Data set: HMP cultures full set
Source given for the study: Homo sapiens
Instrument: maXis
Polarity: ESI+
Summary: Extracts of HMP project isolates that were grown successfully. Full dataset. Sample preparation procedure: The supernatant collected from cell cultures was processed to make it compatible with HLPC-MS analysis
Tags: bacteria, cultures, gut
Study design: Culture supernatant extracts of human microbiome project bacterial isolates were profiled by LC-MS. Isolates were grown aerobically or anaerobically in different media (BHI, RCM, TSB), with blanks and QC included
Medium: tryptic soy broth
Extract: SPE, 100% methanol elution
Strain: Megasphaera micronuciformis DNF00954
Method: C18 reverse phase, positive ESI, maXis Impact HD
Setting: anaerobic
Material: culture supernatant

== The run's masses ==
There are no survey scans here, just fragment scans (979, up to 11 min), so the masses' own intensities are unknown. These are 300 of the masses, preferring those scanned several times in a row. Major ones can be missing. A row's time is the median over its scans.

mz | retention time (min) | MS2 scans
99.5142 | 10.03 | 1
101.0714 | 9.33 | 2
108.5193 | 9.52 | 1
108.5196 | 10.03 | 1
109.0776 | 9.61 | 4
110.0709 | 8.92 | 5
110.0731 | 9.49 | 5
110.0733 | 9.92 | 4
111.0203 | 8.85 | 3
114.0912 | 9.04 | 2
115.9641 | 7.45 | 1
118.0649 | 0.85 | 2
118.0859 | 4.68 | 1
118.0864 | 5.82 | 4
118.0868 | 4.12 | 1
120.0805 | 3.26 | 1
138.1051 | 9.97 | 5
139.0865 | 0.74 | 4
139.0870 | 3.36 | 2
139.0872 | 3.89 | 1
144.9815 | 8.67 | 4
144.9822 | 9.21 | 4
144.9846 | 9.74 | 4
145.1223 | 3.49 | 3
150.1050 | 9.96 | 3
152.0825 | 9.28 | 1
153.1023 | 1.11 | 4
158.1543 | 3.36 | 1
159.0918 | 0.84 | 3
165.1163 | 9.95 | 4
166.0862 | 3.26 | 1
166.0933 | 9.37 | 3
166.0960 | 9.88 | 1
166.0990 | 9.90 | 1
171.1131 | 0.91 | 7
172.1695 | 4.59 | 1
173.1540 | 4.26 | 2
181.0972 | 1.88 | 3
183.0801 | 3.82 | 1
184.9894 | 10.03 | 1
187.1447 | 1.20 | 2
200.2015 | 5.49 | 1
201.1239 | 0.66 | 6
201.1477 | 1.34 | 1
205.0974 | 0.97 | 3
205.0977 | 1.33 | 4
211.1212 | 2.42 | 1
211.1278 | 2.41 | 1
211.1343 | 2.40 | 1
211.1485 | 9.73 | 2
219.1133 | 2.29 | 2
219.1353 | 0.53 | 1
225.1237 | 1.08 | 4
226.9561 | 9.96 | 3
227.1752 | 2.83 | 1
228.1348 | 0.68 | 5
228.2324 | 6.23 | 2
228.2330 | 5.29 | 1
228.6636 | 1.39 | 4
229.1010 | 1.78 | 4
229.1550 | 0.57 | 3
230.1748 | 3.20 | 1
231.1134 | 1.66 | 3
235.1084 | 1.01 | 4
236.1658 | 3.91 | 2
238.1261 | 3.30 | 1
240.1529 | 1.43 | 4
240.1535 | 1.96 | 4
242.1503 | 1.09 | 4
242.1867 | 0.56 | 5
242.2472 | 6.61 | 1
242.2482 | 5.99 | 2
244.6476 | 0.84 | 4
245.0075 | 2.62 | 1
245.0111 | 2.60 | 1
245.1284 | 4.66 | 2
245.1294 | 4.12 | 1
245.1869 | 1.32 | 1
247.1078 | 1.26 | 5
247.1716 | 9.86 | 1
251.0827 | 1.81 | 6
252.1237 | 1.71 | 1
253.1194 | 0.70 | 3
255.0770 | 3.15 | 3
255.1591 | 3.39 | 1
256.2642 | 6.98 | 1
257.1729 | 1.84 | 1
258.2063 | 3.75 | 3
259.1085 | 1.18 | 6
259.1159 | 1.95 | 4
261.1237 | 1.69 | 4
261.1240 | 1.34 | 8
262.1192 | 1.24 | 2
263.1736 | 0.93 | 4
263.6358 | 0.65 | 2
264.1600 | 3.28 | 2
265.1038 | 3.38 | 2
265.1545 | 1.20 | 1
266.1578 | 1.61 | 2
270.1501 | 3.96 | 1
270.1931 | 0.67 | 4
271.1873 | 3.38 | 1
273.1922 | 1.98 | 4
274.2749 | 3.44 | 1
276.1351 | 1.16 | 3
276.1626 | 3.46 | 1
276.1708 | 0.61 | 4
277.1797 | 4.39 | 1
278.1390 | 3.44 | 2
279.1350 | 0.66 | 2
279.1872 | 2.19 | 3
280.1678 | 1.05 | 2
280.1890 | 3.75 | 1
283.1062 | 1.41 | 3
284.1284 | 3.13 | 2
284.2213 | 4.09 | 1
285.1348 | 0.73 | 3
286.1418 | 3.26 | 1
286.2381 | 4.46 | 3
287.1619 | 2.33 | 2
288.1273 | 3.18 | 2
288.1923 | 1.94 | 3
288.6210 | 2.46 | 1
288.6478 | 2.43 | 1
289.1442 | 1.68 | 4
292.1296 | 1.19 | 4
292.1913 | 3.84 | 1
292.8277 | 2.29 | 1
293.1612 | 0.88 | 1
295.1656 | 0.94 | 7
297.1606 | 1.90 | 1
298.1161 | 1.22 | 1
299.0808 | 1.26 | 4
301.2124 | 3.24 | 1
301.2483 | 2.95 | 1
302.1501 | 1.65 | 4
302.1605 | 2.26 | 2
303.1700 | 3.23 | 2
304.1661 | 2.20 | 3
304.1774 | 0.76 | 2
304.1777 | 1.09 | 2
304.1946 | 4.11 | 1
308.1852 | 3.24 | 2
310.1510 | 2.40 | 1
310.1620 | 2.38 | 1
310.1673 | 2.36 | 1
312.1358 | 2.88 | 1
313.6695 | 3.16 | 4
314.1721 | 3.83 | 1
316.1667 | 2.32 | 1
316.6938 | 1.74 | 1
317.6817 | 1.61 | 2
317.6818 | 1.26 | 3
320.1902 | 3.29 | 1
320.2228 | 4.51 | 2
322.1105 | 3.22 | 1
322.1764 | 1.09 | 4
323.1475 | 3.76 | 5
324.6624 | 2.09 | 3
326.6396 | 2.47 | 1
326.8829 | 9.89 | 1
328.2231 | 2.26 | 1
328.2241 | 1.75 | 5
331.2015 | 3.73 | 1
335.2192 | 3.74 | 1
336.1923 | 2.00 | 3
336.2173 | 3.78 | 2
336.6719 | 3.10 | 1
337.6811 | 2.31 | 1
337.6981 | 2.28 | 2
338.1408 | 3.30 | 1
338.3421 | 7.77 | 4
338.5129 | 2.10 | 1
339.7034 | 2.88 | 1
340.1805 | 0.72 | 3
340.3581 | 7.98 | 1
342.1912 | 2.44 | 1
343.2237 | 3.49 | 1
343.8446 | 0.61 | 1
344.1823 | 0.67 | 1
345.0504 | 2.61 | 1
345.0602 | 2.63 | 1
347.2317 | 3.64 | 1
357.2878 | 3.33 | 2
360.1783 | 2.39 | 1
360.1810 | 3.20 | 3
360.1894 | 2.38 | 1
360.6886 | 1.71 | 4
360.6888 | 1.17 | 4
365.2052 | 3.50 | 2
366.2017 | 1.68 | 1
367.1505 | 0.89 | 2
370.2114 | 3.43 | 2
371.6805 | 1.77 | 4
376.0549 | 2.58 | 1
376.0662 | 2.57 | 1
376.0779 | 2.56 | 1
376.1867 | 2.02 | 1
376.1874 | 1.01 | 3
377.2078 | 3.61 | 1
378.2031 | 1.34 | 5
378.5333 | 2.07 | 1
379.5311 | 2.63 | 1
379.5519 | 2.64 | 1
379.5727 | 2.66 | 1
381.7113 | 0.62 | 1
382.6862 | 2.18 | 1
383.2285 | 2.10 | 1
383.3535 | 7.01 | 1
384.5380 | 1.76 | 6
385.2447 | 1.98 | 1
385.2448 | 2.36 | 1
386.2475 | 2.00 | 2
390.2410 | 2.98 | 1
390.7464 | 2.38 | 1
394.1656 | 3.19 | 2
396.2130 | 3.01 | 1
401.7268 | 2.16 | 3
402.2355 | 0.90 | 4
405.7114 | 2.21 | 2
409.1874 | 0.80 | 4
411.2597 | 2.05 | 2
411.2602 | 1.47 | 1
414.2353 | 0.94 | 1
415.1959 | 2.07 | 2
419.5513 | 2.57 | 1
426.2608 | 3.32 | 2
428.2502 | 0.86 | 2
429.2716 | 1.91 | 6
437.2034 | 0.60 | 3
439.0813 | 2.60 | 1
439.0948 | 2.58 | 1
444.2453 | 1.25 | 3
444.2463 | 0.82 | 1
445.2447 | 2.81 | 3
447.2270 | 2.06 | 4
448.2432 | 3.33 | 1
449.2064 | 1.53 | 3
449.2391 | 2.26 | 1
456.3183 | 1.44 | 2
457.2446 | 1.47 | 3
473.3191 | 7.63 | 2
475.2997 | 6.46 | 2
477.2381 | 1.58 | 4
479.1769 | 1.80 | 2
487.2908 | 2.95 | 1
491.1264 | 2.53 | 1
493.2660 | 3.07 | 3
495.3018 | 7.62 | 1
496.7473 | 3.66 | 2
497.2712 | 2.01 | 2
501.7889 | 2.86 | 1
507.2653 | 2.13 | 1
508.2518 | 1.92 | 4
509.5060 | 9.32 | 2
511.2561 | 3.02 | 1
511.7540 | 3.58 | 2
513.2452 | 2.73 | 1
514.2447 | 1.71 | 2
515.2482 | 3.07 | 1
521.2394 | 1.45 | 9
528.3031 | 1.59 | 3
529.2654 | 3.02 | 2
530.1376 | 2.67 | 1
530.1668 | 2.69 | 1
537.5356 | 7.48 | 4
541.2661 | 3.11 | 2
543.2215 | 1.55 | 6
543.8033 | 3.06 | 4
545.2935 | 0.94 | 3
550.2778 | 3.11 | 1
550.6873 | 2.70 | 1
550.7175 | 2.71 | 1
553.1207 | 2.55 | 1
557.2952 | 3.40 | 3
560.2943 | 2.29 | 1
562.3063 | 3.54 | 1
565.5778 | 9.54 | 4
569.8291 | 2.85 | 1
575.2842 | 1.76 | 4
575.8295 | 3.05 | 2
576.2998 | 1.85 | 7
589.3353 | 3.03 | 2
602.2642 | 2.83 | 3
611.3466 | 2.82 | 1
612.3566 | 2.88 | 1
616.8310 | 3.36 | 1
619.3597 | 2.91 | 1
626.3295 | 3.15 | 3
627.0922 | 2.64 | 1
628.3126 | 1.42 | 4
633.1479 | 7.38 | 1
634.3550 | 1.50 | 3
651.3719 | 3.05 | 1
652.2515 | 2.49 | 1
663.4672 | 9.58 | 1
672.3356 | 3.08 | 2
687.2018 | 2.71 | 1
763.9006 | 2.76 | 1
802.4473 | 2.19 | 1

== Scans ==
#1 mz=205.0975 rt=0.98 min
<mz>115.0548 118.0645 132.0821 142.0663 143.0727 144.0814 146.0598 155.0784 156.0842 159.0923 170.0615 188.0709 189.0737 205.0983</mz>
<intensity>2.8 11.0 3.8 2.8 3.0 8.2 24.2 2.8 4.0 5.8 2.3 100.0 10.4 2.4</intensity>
[M+H]+, C11H12N2O2, NC(Cc1c[nH]c2ccccc12)C(=O)O, Tryptophan [level 2] Alternative with the same formula: O=C(O)CNCc1c[nH]c2ccccc12. Class: Organoheterocyclic compounds > Indoles and derivatives.
Peaks:
  205.0983 precursor
  188.0709 C11H10NO2+ (NH3 lost)
  159.0923 C10H11N2+ (CH2O2 lost)
  146.0598 C9H8NO+ (C2H5NO lost)
  144.0814 C10H10N+ (CH3NO2 lost)
  142.0663 C10H8N+ (CH5NO2 lost)
  118.0645 C8H8N+ (C3H5NO2 lost)
  115.0548 C9H7+ (C2H6N2O2 lost)

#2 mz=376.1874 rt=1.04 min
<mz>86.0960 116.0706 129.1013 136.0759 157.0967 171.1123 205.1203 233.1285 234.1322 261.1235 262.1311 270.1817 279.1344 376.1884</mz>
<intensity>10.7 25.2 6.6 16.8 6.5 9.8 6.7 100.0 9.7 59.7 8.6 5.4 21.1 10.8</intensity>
[M+H]+ of C19H25N3O5; probably Pro-Tyr-Pro, O=C(NC(Cc1ccc(O)cc1)C(=O)N1CCCC1C(=O)O)C1CCCN1 or a near isomer.
Peaks:
  376.1884 precursor
  279.1344 C14H19N2O4+ (C5H7NO lost)
  261.1235 C14H17N2O3+
  233.1285 C13H17N2O2+
  171.1123 C8H15N2O2+
  157.0967 C7H13N2O2+
  136.0759 C8H10NO+
  129.1013 C6H13N2O+
  116.0706 C5H10NO2+
  86.0960 C5H12N+

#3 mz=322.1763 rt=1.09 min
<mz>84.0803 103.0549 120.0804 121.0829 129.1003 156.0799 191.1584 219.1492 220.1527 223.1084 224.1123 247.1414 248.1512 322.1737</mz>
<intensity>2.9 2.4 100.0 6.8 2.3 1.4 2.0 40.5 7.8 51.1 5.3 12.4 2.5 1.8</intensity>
[M+H]+ of C16H23N3O4; probably Val-Phe-Gly, CC(C)C(N)C(=O)NC(Cc1ccccc1)C(=O)NCC(=O)O or a near isomer.
Peaks:
  322.1737 precursor
  223.1084 C11H15N2O3+ (C5H9NO lost)
  219.1492 C13H19N2O+

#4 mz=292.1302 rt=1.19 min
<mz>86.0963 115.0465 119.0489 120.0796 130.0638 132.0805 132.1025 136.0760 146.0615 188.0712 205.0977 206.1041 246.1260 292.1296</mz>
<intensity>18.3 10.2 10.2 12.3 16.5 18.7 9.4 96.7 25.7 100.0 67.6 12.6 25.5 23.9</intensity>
[M+H]+ of C14H17N3O4; probably NC(CO)C(=O)NC(Cc1c[nH]c2ccccc12)C(=O)O or a near isomer. Likely class: Carboxylic acids and derivatives.
Peaks:
  292.1296 precursor
  205.0977 C11H13N2O2+ (C3H5NO2 lost)
  188.0712 C11H10NO2+
  136.0760 C8H10NO+
  132.1025 C6H14NO2+
  132.0805 C9H10N+
  119.0489 C8H7O+
  86.0963 C5H12N+

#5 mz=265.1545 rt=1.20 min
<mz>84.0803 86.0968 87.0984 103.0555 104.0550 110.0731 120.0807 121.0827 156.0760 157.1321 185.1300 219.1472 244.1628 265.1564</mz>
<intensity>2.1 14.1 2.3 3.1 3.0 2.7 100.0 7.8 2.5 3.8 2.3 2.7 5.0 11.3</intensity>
Phenylalanylvaline, CC(C)C(NC(=O)C(N)Cc1ccccc1)C(=O)O or a close isomer (C14H20N2O3, [M+H]+). Likely class: Carboxylic acids and derivatives.
Peaks:
  265.1564 precursor
  86.0968 C5H12N+

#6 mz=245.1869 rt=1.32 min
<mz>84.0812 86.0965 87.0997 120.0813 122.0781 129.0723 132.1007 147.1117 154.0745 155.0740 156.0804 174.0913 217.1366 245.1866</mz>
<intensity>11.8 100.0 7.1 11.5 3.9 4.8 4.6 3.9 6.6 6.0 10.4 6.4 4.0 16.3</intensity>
[M+H]+ of C12H24N2O3; probably Leucylleucine, CC(C)CC(N)C(=O)NC(CC(C)C)C(=O)O or a near isomer. Likely class: Carboxylic acids and derivatives.
Peaks:
  245.1866 precursor
  132.1007 C6H14NO2+
  86.0965 C5H12N+
  84.0812 C5H10N+

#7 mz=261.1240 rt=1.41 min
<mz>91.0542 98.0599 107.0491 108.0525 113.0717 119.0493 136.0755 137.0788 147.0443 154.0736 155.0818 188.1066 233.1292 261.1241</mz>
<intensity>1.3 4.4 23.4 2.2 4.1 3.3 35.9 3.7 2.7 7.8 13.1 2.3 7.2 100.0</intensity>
Putatively cyclo(tyrosyl-prolyl) (C14H16N2O3, [M+H]+): O=C1C(Cc2ccc(O)cc2)N=C(O)C2CCCN12.
Peaks:
  261.1241 precursor
  233.1292 C13H17N2O2+ (CO lost)
  188.1066 C12H14NO+ (C2H3NO2 lost)
  155.0818 C7H11N2O2+
  154.0736 C7H10N2O2+•
  147.0443 C9H7O2+
  136.0755 C8H10NO+ tyrosine immonium
  119.0493 C8H7O+
  113.0717 C5H9N2O+
  107.0491 C7H7O+ hydroxybenzyl
  98.0599 C5H8NO+
  91.0542 C7H7+ benzyl/tropylium

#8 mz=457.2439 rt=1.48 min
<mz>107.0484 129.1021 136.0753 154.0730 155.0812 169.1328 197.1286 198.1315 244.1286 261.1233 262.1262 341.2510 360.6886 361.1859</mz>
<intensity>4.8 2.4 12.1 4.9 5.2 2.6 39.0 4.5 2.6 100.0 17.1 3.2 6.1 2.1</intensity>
[M+H]+ of C24H32N4O5; a weak lead is Mabetailiamide, CC(C)C1NC(=O)C2CCCN2C(=O)C(Cc2ccc(O)cc2)NC(=O)C2CCCN2C1=O or something close to it. Likely class: Carboxylic acids and derivatives.
Peaks:
  261.1233 C14H17N2O3+
  197.1286 C10H17N2O2+
  155.0812 C7H11N2O2+
  136.0753 C8H10NO+
  107.0484 C7H7O+

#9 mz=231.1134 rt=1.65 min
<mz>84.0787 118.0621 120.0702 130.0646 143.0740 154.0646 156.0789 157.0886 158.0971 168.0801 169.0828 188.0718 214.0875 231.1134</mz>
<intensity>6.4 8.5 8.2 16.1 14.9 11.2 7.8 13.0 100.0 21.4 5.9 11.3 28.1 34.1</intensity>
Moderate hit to Tetrahydroharman-3-carboxylic acid, CC1NC(C(=O)O)Cc2c1[nH]c1ccccc21; C13H14N2O2 as [M+H]+. The formula is firmer than the structure. (Harmala alkaloids).
Peaks:
  231.1134 precursor
  214.0875 C13H12NO2+ (NH3 lost)
  188.0718 C11H10NO2+ (C2H5N lost)
  168.0801 C12H10N+ (CH5NO2 lost)
  158.0971 C11H12N+ (C2H3NO2 lost)
  157.0886 C11H11N+•
  154.0646 C11H8N+ (C2H7NO2 lost)
  143.0740 C10H9N+•
  130.0646 C9H8N+

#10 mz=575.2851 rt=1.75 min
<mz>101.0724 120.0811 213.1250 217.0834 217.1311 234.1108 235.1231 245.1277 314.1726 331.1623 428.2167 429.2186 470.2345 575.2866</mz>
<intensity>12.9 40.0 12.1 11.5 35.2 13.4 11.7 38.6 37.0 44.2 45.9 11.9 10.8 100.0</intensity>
[M+H]+ of C27H38N6O8; probably NC(=O)CCC(NC(=O)C1CCCN1C(=O)C1CCCN1C(=O)C(N)Cc1ccccc1)C(=O)NC(CO)C(=O)O or a near isomer.
Peaks:
  575.2866 precursor
  470.2345 C21H34N4O8+•
  331.1623 C13H23N4O6+
  245.1277 C14H17N2O2+
  235.1231 C16H15N2+
  213.1250 C13H15N3+•

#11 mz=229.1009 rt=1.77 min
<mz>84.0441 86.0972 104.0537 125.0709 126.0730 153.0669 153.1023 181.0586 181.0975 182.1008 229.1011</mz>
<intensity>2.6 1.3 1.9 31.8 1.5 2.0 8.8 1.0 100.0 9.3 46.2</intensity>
[M+H]+ of C10H16N2O2S; a weak lead is cyclo(methionylpropyl), CSCCC1NC(=O)C2CCCN2C1=O or something close to it.
Peaks:
  229.1011 precursor
  181.0975 C9H13N2O2+ (CH4S lost)
  153.1023 C8H13N2O+ (C2H4OS lost)
  125.0709 C6H9N2O+

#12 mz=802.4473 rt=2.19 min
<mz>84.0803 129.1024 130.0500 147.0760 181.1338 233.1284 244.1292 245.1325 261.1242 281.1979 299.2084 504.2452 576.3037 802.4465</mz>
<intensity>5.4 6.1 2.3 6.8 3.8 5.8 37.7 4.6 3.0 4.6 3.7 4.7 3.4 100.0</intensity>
[M+H]+ of C38H59N9O10; a weak lead is CC(NC(=O)C(N)CCCCN)C(=O)NC(C(=O)N1CCCC1C(=O)NC(Cc1ccc(O)cc1)C(=O)N1CCCC1C(=O)NC(CCC(N)=O)C(=O)O)C(C)C or something close to it. Likely class: Carboxylic acids and derivatives.
Peaks:
  802.4465 precursor
  299.2084 C14H27N4O3+
  261.1242 C14H17N2O3+
  233.1284 C13H17N2O2+
  181.1338 C10H17N2O+
  147.0760 C5H11N2O3+
  130.0500 C5H8NO3+
  129.1024 C6H13N2O+
  84.0803 C5H10N+

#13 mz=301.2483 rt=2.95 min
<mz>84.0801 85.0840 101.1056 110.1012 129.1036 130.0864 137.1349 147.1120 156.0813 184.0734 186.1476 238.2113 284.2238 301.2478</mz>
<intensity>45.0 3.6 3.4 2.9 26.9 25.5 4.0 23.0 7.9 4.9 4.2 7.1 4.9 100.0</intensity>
[M+H]+ of C16H32N2O3; a weak lead is Lys-C10:0, CCCCCCCCCC(=O)NC(CCCCN)C(=O)O or something close to it. This scan alone may not settle the call.
Peaks:
  301.2478 precursor
  284.2238 C16H30NO3+ (NH3 lost)
  186.1476 C10H20NO2+
  147.1120 C6H15N2O2+
  130.0864 C6H12NO2+
  84.0801 C5H10N+
Chance of each structure for C16H32N2O3 [M+H]+:
  Lys-C10:0, CCCCCCCCCC(=O)NC(CCCCN)C(=O)O, p=18%
  C10:0 N-Acyl Lysine, CCCCCCCCCC(=O)NCCCCC(N)C(=O)O, p=8%
  none of these, p=74%

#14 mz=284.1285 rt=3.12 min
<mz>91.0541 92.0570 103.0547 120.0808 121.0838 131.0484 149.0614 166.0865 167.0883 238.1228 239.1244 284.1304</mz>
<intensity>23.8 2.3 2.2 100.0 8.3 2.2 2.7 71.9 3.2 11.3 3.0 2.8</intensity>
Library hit: O=C(Cc1ccccc1)NC(Cc1ccccc1)C(=O)O; C17H17NO3; [M+H]+.
Peaks:
  284.1304 precursor
  238.1228 C16H16NO+ (CH2O2 lost)
  166.0865 C9H12NO2+
  131.0484 C9H7O+
  103.0547 C8H7+
  91.0541 C7H7+ benzyl/tropylium

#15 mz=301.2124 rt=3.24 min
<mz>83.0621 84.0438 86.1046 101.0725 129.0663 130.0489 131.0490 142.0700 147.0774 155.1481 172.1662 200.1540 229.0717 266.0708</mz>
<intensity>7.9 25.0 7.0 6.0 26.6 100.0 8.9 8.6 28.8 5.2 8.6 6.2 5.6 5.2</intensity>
[M+H]+ of C15H28N2O4; probably Gln-C10:0, CCCCCCCCCC(=O)NC(CCC(N)=O)C(=O)O or a near isomer. Likely class: Carboxylic acids and derivatives.
Peaks:
  147.0774 C5H11N2O3+
  131.0490 C9H7O+
  130.0489 C5H8NO3+
  129.0663 C5H9N2O2+
  84.0438 C4H6NO+
Chance of each structure for C15H28N2O4 [M+H]+:
  Gln-C10:0, CCCCCCCCCC(=O)NC(CCC(N)=O)C(=O)O, p=22%
  none of these, p=78%

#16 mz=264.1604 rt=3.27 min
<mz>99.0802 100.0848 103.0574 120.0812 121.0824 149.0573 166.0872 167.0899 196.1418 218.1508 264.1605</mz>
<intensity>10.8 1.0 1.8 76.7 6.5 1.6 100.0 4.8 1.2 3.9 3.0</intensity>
Level 2: Phe-C6:0 | C15H21NO3 | [M+H]+ | CCCCCC(=O)NC(Cc1ccccc1)C(=O)O.
Peaks:
  264.1605 precursor
  166.0872 C9H12NO2+ (C6H10O lost)
  99.0802 C6H11O+

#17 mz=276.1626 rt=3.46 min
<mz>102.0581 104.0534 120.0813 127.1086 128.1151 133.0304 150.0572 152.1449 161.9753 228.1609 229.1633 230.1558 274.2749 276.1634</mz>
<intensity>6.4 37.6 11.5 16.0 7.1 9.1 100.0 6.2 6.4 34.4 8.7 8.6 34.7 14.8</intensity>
Likely Met-C8:0, CCCCCCCC(=O)NC(CCSC)C(=O)O (C13H25NO3S, [M+H]+). Likely class: Carboxylic acids and derivatives.
Peaks:
  276.1634 precursor
  230.1558 C12H24NOS+ (CH2O2 lost)
  228.1609 C12H22NO3+ (CH4S lost)
  150.0572 C5H12NO2S+
  104.0534 C4H10NS+
Chance of each structure for C13H25NO3S [M+H]+:
  Met-C8:0, CCCCCCCC(=O)NC(CCSC)C(=O)O, p=75%
  none of these, p=25%

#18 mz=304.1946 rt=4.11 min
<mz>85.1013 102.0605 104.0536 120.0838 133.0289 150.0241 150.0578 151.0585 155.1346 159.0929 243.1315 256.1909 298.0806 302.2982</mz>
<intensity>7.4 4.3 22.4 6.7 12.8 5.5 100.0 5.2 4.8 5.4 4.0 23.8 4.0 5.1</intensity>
Likely 2-(decanoylamino)-4-methylsulfanylbutanoic acid, CCCCCCCCCC(=O)NC(CCSC)C(=O)O (C15H29NO3S, [M+H]+). Likely class: Carboxylic acids and derivatives.
Peaks:
  256.1909 C14H26NO3+ (CH4S lost)
  150.0578 C5H12NO2S+
  104.0536 C4H10NS+
  85.1013 C6H13+
Chance of each structure for C15H29NO3S [M+H]+:
  2-(decanoylamino)-4-methylsulfanylbutanoic acid, CCCCCCCCCC(=O)NC(CCSC)C(=O)O, p=84%
  none of these, p=16%

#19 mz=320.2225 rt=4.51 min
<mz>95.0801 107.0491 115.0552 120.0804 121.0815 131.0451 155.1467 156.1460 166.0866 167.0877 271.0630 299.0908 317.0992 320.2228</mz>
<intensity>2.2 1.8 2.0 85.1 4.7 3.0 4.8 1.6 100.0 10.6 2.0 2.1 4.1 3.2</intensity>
C19H29NO3, seen as [M+H]+. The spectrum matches Phe-C10:0, CCCCCCCCCC(=O)NC(Cc1ccccc1)C(=O)O (MSI level 2).
Peaks:
  320.2228 precursor
  166.0866 C9H12NO2+

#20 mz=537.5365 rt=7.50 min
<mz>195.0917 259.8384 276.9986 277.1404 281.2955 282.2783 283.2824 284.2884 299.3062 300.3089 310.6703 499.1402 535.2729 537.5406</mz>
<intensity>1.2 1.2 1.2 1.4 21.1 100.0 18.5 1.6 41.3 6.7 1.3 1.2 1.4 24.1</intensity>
[M+H]+ of C34H68N2O2; a weak lead is N-[2-(hexadecanoylamino)ethyl]hexadecanamide, CCCCCCCCCCCCCCCC(=O)NCCNC(=O)CCCCCCCCCCCCCCC or something close to it. Likely class: Fatty Acyls.
Peaks:
  537.5406 precursor
  299.3062 C18H39N2O+
  282.2783 C18H36NO+
  281.2955 C18H37N2+

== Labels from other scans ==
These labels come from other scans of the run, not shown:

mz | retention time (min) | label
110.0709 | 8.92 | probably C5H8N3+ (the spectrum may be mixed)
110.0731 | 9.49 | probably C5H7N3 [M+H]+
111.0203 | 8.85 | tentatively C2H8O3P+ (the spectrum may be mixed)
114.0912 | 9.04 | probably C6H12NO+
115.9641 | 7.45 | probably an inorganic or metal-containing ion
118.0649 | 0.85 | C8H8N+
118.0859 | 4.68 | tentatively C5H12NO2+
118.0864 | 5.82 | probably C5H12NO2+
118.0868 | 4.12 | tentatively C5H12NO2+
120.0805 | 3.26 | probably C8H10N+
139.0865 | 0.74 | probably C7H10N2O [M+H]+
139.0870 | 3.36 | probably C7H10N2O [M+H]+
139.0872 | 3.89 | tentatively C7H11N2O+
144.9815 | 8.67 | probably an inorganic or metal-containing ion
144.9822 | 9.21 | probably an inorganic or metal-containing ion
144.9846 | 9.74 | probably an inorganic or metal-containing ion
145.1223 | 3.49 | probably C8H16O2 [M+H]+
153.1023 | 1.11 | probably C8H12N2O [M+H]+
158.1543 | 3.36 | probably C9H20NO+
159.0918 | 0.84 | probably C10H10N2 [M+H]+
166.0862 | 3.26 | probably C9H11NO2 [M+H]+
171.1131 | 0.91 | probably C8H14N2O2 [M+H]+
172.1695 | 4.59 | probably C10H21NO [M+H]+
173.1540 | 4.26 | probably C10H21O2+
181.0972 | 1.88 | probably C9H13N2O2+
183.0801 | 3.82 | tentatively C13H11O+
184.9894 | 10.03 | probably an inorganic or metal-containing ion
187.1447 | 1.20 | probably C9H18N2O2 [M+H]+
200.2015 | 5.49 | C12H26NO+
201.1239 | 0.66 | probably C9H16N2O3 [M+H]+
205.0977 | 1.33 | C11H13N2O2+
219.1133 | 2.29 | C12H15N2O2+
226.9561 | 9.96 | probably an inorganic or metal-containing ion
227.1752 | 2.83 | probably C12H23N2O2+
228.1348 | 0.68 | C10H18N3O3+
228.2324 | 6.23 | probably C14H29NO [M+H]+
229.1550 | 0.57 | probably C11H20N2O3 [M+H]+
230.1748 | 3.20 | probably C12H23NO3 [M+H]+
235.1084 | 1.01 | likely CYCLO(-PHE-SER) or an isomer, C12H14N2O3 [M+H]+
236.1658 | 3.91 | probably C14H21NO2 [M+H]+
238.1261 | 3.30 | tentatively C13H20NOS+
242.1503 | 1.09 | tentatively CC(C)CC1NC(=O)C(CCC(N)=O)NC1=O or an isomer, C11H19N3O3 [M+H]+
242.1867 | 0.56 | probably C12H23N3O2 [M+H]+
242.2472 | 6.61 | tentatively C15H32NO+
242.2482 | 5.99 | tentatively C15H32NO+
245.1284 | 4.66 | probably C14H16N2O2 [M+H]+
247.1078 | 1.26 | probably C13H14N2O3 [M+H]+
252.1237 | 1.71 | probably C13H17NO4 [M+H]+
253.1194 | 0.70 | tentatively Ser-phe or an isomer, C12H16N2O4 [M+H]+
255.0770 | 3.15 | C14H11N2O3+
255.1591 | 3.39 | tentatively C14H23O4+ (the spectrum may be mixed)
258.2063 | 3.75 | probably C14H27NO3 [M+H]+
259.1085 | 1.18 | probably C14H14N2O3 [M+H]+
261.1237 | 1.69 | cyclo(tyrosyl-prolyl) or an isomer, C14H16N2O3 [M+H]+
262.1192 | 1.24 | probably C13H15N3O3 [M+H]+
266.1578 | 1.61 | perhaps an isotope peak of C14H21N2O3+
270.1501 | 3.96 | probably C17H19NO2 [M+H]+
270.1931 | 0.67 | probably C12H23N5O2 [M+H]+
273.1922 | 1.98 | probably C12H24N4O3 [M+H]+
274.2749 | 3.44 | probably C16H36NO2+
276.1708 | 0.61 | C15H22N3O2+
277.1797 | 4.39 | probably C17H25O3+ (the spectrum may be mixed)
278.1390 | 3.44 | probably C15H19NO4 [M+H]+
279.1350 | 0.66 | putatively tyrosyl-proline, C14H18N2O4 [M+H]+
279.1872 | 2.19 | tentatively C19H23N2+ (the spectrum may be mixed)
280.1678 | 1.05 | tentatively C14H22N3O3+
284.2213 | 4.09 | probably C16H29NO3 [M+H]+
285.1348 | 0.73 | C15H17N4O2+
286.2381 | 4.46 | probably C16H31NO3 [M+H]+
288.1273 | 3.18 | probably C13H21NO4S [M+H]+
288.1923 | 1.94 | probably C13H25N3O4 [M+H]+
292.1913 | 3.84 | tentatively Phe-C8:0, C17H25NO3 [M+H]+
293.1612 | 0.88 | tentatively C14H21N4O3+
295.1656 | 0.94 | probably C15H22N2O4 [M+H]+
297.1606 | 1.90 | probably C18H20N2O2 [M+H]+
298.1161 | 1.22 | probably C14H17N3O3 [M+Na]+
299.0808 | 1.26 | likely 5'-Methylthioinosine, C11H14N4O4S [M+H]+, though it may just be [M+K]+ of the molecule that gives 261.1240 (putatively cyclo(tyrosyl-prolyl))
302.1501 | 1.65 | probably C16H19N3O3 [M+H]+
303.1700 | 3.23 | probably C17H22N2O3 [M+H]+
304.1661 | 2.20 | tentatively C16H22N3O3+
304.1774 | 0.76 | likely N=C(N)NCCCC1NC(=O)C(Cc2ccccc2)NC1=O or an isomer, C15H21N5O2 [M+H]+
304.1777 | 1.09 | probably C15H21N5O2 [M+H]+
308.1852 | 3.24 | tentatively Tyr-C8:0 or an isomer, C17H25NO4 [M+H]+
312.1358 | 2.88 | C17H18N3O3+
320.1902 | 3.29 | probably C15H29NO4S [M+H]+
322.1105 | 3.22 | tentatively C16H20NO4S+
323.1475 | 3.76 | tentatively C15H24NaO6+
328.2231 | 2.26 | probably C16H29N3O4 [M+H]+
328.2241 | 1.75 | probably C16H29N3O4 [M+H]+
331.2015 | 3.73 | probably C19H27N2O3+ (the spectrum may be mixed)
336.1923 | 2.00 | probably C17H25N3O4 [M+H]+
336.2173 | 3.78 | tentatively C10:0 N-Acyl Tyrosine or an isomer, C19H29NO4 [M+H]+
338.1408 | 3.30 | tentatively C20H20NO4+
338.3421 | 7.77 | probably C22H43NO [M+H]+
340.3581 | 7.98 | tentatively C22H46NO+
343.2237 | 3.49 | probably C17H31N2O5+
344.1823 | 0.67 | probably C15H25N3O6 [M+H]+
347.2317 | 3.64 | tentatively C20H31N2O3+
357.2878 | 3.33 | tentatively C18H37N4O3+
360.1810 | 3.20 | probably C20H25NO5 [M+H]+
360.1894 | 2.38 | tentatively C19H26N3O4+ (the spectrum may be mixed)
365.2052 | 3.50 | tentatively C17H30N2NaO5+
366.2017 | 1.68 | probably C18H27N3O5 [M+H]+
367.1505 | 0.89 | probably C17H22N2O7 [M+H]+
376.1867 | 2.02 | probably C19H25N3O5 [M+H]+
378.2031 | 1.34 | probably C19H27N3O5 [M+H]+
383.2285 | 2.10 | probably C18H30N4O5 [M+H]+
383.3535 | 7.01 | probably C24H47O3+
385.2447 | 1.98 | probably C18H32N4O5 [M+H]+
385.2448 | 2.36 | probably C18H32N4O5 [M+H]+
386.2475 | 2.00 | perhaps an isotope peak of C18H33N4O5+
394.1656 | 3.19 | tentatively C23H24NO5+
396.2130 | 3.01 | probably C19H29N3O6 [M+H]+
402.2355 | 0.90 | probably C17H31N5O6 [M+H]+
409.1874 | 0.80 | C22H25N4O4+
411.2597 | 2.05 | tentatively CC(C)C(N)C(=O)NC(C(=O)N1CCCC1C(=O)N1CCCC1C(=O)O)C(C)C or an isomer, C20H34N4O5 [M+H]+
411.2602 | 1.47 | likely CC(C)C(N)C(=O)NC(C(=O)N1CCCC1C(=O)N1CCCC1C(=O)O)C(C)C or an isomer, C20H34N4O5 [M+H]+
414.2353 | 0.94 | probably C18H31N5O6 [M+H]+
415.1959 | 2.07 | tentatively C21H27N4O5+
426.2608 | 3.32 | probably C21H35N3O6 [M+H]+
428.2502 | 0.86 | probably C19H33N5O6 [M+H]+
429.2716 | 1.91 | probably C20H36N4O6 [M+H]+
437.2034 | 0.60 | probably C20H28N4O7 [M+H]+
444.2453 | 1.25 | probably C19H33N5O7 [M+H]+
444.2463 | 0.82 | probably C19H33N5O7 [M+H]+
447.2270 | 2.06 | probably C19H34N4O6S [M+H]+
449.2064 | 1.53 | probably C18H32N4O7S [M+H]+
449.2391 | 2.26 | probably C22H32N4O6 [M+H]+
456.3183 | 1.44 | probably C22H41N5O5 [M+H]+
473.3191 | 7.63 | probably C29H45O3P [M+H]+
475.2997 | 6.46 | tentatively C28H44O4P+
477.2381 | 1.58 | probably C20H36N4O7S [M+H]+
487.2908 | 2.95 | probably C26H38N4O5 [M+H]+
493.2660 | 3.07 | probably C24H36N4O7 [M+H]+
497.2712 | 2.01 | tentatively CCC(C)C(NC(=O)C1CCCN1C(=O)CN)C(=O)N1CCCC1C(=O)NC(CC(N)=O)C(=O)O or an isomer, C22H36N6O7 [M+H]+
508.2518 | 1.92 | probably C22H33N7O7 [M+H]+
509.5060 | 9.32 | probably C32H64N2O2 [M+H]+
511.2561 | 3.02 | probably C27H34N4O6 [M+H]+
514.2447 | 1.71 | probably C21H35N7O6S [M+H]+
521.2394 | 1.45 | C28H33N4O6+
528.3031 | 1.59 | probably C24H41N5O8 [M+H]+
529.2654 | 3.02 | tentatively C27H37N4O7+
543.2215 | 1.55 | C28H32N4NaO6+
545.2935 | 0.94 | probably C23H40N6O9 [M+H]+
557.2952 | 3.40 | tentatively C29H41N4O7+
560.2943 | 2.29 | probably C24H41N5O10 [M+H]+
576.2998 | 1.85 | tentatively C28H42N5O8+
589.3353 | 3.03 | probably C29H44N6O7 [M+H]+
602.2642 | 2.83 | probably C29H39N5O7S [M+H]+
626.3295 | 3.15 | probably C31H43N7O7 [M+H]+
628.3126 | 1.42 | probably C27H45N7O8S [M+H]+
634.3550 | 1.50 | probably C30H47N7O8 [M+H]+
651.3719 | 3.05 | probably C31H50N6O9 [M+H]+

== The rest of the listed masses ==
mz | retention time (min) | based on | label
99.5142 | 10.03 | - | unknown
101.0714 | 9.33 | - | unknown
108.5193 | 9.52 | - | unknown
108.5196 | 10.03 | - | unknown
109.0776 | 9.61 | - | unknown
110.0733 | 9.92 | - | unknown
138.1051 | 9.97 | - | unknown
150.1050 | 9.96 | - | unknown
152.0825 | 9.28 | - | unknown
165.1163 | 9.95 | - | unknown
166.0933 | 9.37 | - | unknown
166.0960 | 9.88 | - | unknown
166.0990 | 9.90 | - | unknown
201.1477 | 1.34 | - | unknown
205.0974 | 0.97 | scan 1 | putatively Tryptophan or an isomer, C11H12N2O2 [M+H]+
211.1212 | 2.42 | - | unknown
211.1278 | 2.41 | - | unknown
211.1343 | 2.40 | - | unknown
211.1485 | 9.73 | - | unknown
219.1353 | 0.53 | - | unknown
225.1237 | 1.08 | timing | probably [M+H-NH3]+ of the molecule that gives 242.1503 (tentatively CC(C)CC1NC(=O)C(CCC(N)=O)NC1=O or an isomer)
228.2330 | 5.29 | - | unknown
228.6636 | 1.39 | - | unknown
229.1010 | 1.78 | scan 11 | tentatively cyclo(methionylpropyl) or an isomer, C10H16N2O2S [M+H]+
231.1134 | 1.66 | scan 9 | tentatively Tetrahydroharman-3-carboxylic acid or an isomer, C13H14N2O2 [M+H]+
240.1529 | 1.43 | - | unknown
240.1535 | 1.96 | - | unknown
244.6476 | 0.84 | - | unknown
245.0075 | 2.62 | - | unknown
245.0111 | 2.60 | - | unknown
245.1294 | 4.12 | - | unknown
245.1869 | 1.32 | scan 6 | likely Leucylleucine or an isomer, C12H24N2O3 [M+H]+
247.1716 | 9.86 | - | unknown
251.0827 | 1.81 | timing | probably [M+Na]+ of the molecule that gives 229.1010 (tentatively cyclo(methionylpropyl) or an isomer)
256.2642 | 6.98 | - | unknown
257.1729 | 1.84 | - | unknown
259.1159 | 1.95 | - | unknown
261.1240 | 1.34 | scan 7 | putatively cyclo(tyrosyl-prolyl), C14H16N2O3 [M+H]+
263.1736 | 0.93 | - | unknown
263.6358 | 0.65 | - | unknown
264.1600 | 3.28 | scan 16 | putatively Phe-C6:0, C15H21NO3 [M+H]+
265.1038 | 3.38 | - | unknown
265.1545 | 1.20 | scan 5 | Phenylalanylvaline or an isomer, C14H20N2O3 [M+H]+
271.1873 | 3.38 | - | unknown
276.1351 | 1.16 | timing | probably [M+NH4]+ of the molecule that gives 259.1085 (C14H14N2O3)
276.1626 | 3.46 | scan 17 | likely Met-C8:0, C13H25NO3S [M+H]+
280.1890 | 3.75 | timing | probably [M+Na]+ of the molecule that gives 258.2063 (C14H27NO3)
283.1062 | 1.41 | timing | probably [M+Na]+ of the molecule that gives 261.1240 (putatively cyclo(tyrosyl-prolyl))
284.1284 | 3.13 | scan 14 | putatively O=C(Cc1ccccc1)NC(Cc1ccccc1)C(=O)O, C17H17NO3 [M+H]+
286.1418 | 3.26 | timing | probably [M+Na]+ of the molecule that gives 264.1600 (putatively Phe-C6:0)
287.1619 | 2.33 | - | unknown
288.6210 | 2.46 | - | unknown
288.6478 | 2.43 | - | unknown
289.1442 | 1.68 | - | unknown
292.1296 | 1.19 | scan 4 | likely NC(CO)C(=O)NC(Cc1c[nH]c2ccccc12)C(=O)O or an isomer, C14H17N3O4 [M+H]+
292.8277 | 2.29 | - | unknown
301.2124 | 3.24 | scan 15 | likely Gln-C10:0 or an isomer, C15H28N2O4 [M+H]+
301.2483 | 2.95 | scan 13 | tentatively Lys-C10:0 or an isomer, C16H32N2O3 [M+H]+
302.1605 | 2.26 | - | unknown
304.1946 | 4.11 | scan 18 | likely 2-(decanoylamino)-4-methylsulfanylbutanoic acid, C15H29NO3S [M+H]+
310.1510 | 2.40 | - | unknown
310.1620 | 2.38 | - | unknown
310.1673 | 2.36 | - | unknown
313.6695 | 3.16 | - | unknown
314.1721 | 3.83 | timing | probably [M+Na]+ of the molecule that gives 292.1913 (tentatively Phe-C8:0)
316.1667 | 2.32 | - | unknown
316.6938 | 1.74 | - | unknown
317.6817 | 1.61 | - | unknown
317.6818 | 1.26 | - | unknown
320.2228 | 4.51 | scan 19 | putatively Phe-C10:0, C19H29NO3 [M+H]+
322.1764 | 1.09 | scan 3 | likely Val-Phe-Gly or an isomer, C16H23N3O4 [M+H]+
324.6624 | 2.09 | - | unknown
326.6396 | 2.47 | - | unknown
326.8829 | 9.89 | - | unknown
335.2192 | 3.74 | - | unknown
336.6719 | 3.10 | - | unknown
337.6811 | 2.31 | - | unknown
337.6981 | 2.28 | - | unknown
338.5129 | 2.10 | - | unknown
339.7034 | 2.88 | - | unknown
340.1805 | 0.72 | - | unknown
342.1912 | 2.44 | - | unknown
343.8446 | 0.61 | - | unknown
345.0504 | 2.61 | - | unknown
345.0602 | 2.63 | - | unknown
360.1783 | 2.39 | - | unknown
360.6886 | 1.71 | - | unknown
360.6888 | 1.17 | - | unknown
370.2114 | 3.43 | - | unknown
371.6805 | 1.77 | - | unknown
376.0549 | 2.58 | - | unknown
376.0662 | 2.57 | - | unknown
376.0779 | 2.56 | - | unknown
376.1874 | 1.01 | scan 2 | likely Pro-Tyr-Pro or an isomer, C19H25N3O5 [M+H]+
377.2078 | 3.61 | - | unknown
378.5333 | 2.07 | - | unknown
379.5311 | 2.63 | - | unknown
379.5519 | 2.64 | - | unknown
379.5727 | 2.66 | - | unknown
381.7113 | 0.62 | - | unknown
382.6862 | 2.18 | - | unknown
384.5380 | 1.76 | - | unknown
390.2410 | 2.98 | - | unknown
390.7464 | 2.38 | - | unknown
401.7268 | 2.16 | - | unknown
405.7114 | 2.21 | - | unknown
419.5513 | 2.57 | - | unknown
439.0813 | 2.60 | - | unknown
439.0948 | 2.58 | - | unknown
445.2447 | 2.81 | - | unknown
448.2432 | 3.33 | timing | probably [M+Na]+ of the molecule that gives 426.2608 (C21H35N3O6)
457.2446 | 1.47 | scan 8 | tentatively Mabetailiamide or an isomer, C24H32N4O5 [M+H]+
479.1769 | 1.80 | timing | probably [2M+Na]+ of the molecule that gives 229.1010 (tentatively cyclo(methionylpropyl) or an isomer)
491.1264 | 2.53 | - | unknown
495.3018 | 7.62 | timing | probably [M+Na]+ of the molecule that gives 473.3191 (C29H45O3P)
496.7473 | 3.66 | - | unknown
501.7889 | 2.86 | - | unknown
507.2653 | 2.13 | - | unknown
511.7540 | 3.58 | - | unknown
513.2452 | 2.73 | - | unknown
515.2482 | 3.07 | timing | probably [M+Na]+ of the molecule that gives 493.2660 (C24H36N4O7)
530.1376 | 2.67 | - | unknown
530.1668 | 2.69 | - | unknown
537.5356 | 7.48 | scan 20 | tentatively N-[2-(hexadecanoylamino)ethyl]hexadecanamide or an isomer, C34H68N2O2 [M+H]+, usually a lab contaminant
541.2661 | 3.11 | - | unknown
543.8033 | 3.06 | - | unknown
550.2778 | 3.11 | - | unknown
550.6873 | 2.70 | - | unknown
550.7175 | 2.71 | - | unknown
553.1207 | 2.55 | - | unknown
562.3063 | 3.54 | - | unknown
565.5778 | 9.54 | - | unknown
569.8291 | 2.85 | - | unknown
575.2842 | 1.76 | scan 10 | likely NC(=O)CCC(NC(=O)C1CCCN1C(=O)C1CCCN1C(=O)C(N)Cc1ccccc1)C(=O)NC(CO)C(=O)O or an isomer, C27H38N6O8 [M+H]+
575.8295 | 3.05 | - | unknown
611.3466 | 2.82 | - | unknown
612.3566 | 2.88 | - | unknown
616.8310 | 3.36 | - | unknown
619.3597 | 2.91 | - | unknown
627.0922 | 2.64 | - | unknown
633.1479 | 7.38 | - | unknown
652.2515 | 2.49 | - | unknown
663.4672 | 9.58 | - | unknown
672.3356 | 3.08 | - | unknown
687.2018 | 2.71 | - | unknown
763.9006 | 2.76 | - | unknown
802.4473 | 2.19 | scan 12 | tentatively CC(NC(=O)C(N)CCCCN)C(=O)NC(C(=O)N1CCCC1C(=O)NC(Cc1ccc(O)cc1)C(=O)N1CCCC1C(=O)NC(CCC(N)=O)C(=O)O)C(C)C or an isomer, C38H59N9O10 [M+H]+

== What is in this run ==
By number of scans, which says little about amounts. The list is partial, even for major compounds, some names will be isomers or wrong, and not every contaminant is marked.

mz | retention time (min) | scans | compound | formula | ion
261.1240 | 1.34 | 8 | putatively cyclo(tyrosyl-prolyl) | C14H16N2O3 | [M+H]+
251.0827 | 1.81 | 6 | tentatively cyclo(methionylpropyl) or an isomer | C10H16N2O2S | probably [M+Na]+
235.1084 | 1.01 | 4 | likely CYCLO(-PHE-SER) or an isomer | C12H14N2O3 | [M+H]+
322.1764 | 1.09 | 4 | likely Val-Phe-Gly or an isomer | C16H23N3O4 | [M+H]+
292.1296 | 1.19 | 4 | likely NC(CO)C(=O)NC(Cc1c[nH]c2ccccc12)C(=O)O or an isomer | C14H17N3O4 | [M+H]+
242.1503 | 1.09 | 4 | tentatively CC(C)CC1NC(=O)C(CCC(N)=O)NC1=O or an isomer | C11H19N3O3 | [M+H]+
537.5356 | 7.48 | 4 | tentatively N-[2-(hexadecanoylamino)ethyl]hexadecanamide or an isomer, usually a lab contaminant | C34H68N2O2 | [M+H]+
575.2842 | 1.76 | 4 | likely NC(=O)CCC(NC(=O)C1CCCN1C(=O)C1CCCN1C(=O)C(N)Cc1ccccc1)C(=O)NC(CO)C(=O)O or an isomer | C27H38N6O8 | [M+H]+
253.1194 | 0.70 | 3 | tentatively Ser-phe or an isomer | C12H16N2O4 | [M+H]+
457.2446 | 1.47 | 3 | tentatively Mabetailiamide or an isomer | C24H32N4O5 | [M+H]+
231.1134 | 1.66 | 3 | tentatively Tetrahydroharman-3-carboxylic acid or an isomer | C13H14N2O2 | [M+H]+
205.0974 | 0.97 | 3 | putatively Tryptophan or an isomer | C11H12N2O2 | [M+H]+
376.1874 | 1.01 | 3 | likely Pro-Tyr-Pro or an isomer | C19H25N3O5 | [M+H]+
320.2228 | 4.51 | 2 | putatively Phe-C10:0 | C19H29NO3 | [M+H]+
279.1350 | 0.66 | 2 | putatively tyrosyl-proline | C14H18N2O4 | [M+H]+
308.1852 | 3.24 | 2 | tentatively Tyr-C8:0 or an isomer | C17H25NO4 | [M+H]+
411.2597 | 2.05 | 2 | tentatively CC(C)C(N)C(=O)NC(C(=O)N1CCCC1C(=O)N1CCCC1C(=O)O)C(C)C or an isomer | C20H34N4O5 | [M+H]+
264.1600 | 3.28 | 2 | putatively Phe-C6:0 | C15H21NO3 | [M+H]+
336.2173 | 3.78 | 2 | tentatively C10:0 N-Acyl Tyrosine or an isomer | C19H29NO4 | [M+H]+
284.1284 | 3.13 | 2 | putatively O=C(Cc1ccccc1)NC(Cc1ccccc1)C(=O)O | C17H17NO3 | [M+H]+
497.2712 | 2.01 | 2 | tentatively CCC(C)C(NC(=O)C1CCCN1C(=O)CN)C(=O)N1CCCC1C(=O)NC(CC(N)=O)C(=O)O or an isomer | C22H36N6O7 | [M+H]+
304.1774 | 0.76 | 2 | likely N=C(N)NCCCC1NC(=O)C(Cc2ccccc2)NC1=O or an isomer | C15H21N5O2 | [M+H]+
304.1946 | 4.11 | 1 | likely 2-(decanoylamino)-4-methylsulfanylbutanoic acid | C15H29NO3S | [M+H]+
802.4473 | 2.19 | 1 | tentatively CC(NC(=O)C(N)CCCCN)C(=O)NC(C(=O)N1CCCC1C(=O)NC(Cc1ccc(O)cc1)C(=O)N1CCCC1C(=O)NC(CCC(N)=O)C(=O)O)C(C)C or an isomer | C38H59N9O10 | [M+H]+
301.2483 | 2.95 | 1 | tentatively Lys-C10:0 or an isomer | C16H32N2O3 | [M+H]+
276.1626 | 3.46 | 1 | likely Met-C8:0 | C13H25NO3S | [M+H]+
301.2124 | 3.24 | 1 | likely Gln-C10:0 or an isomer | C15H28N2O4 | [M+H]+
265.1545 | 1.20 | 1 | Phenylalanylvaline or an isomer | C14H20N2O3 | [M+H]+
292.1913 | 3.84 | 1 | tentatively Phe-C8:0 | C17H25NO3 | [M+H]+
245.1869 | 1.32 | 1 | likely Leucylleucine or an isomer | C12H24N2O3 | [M+H]+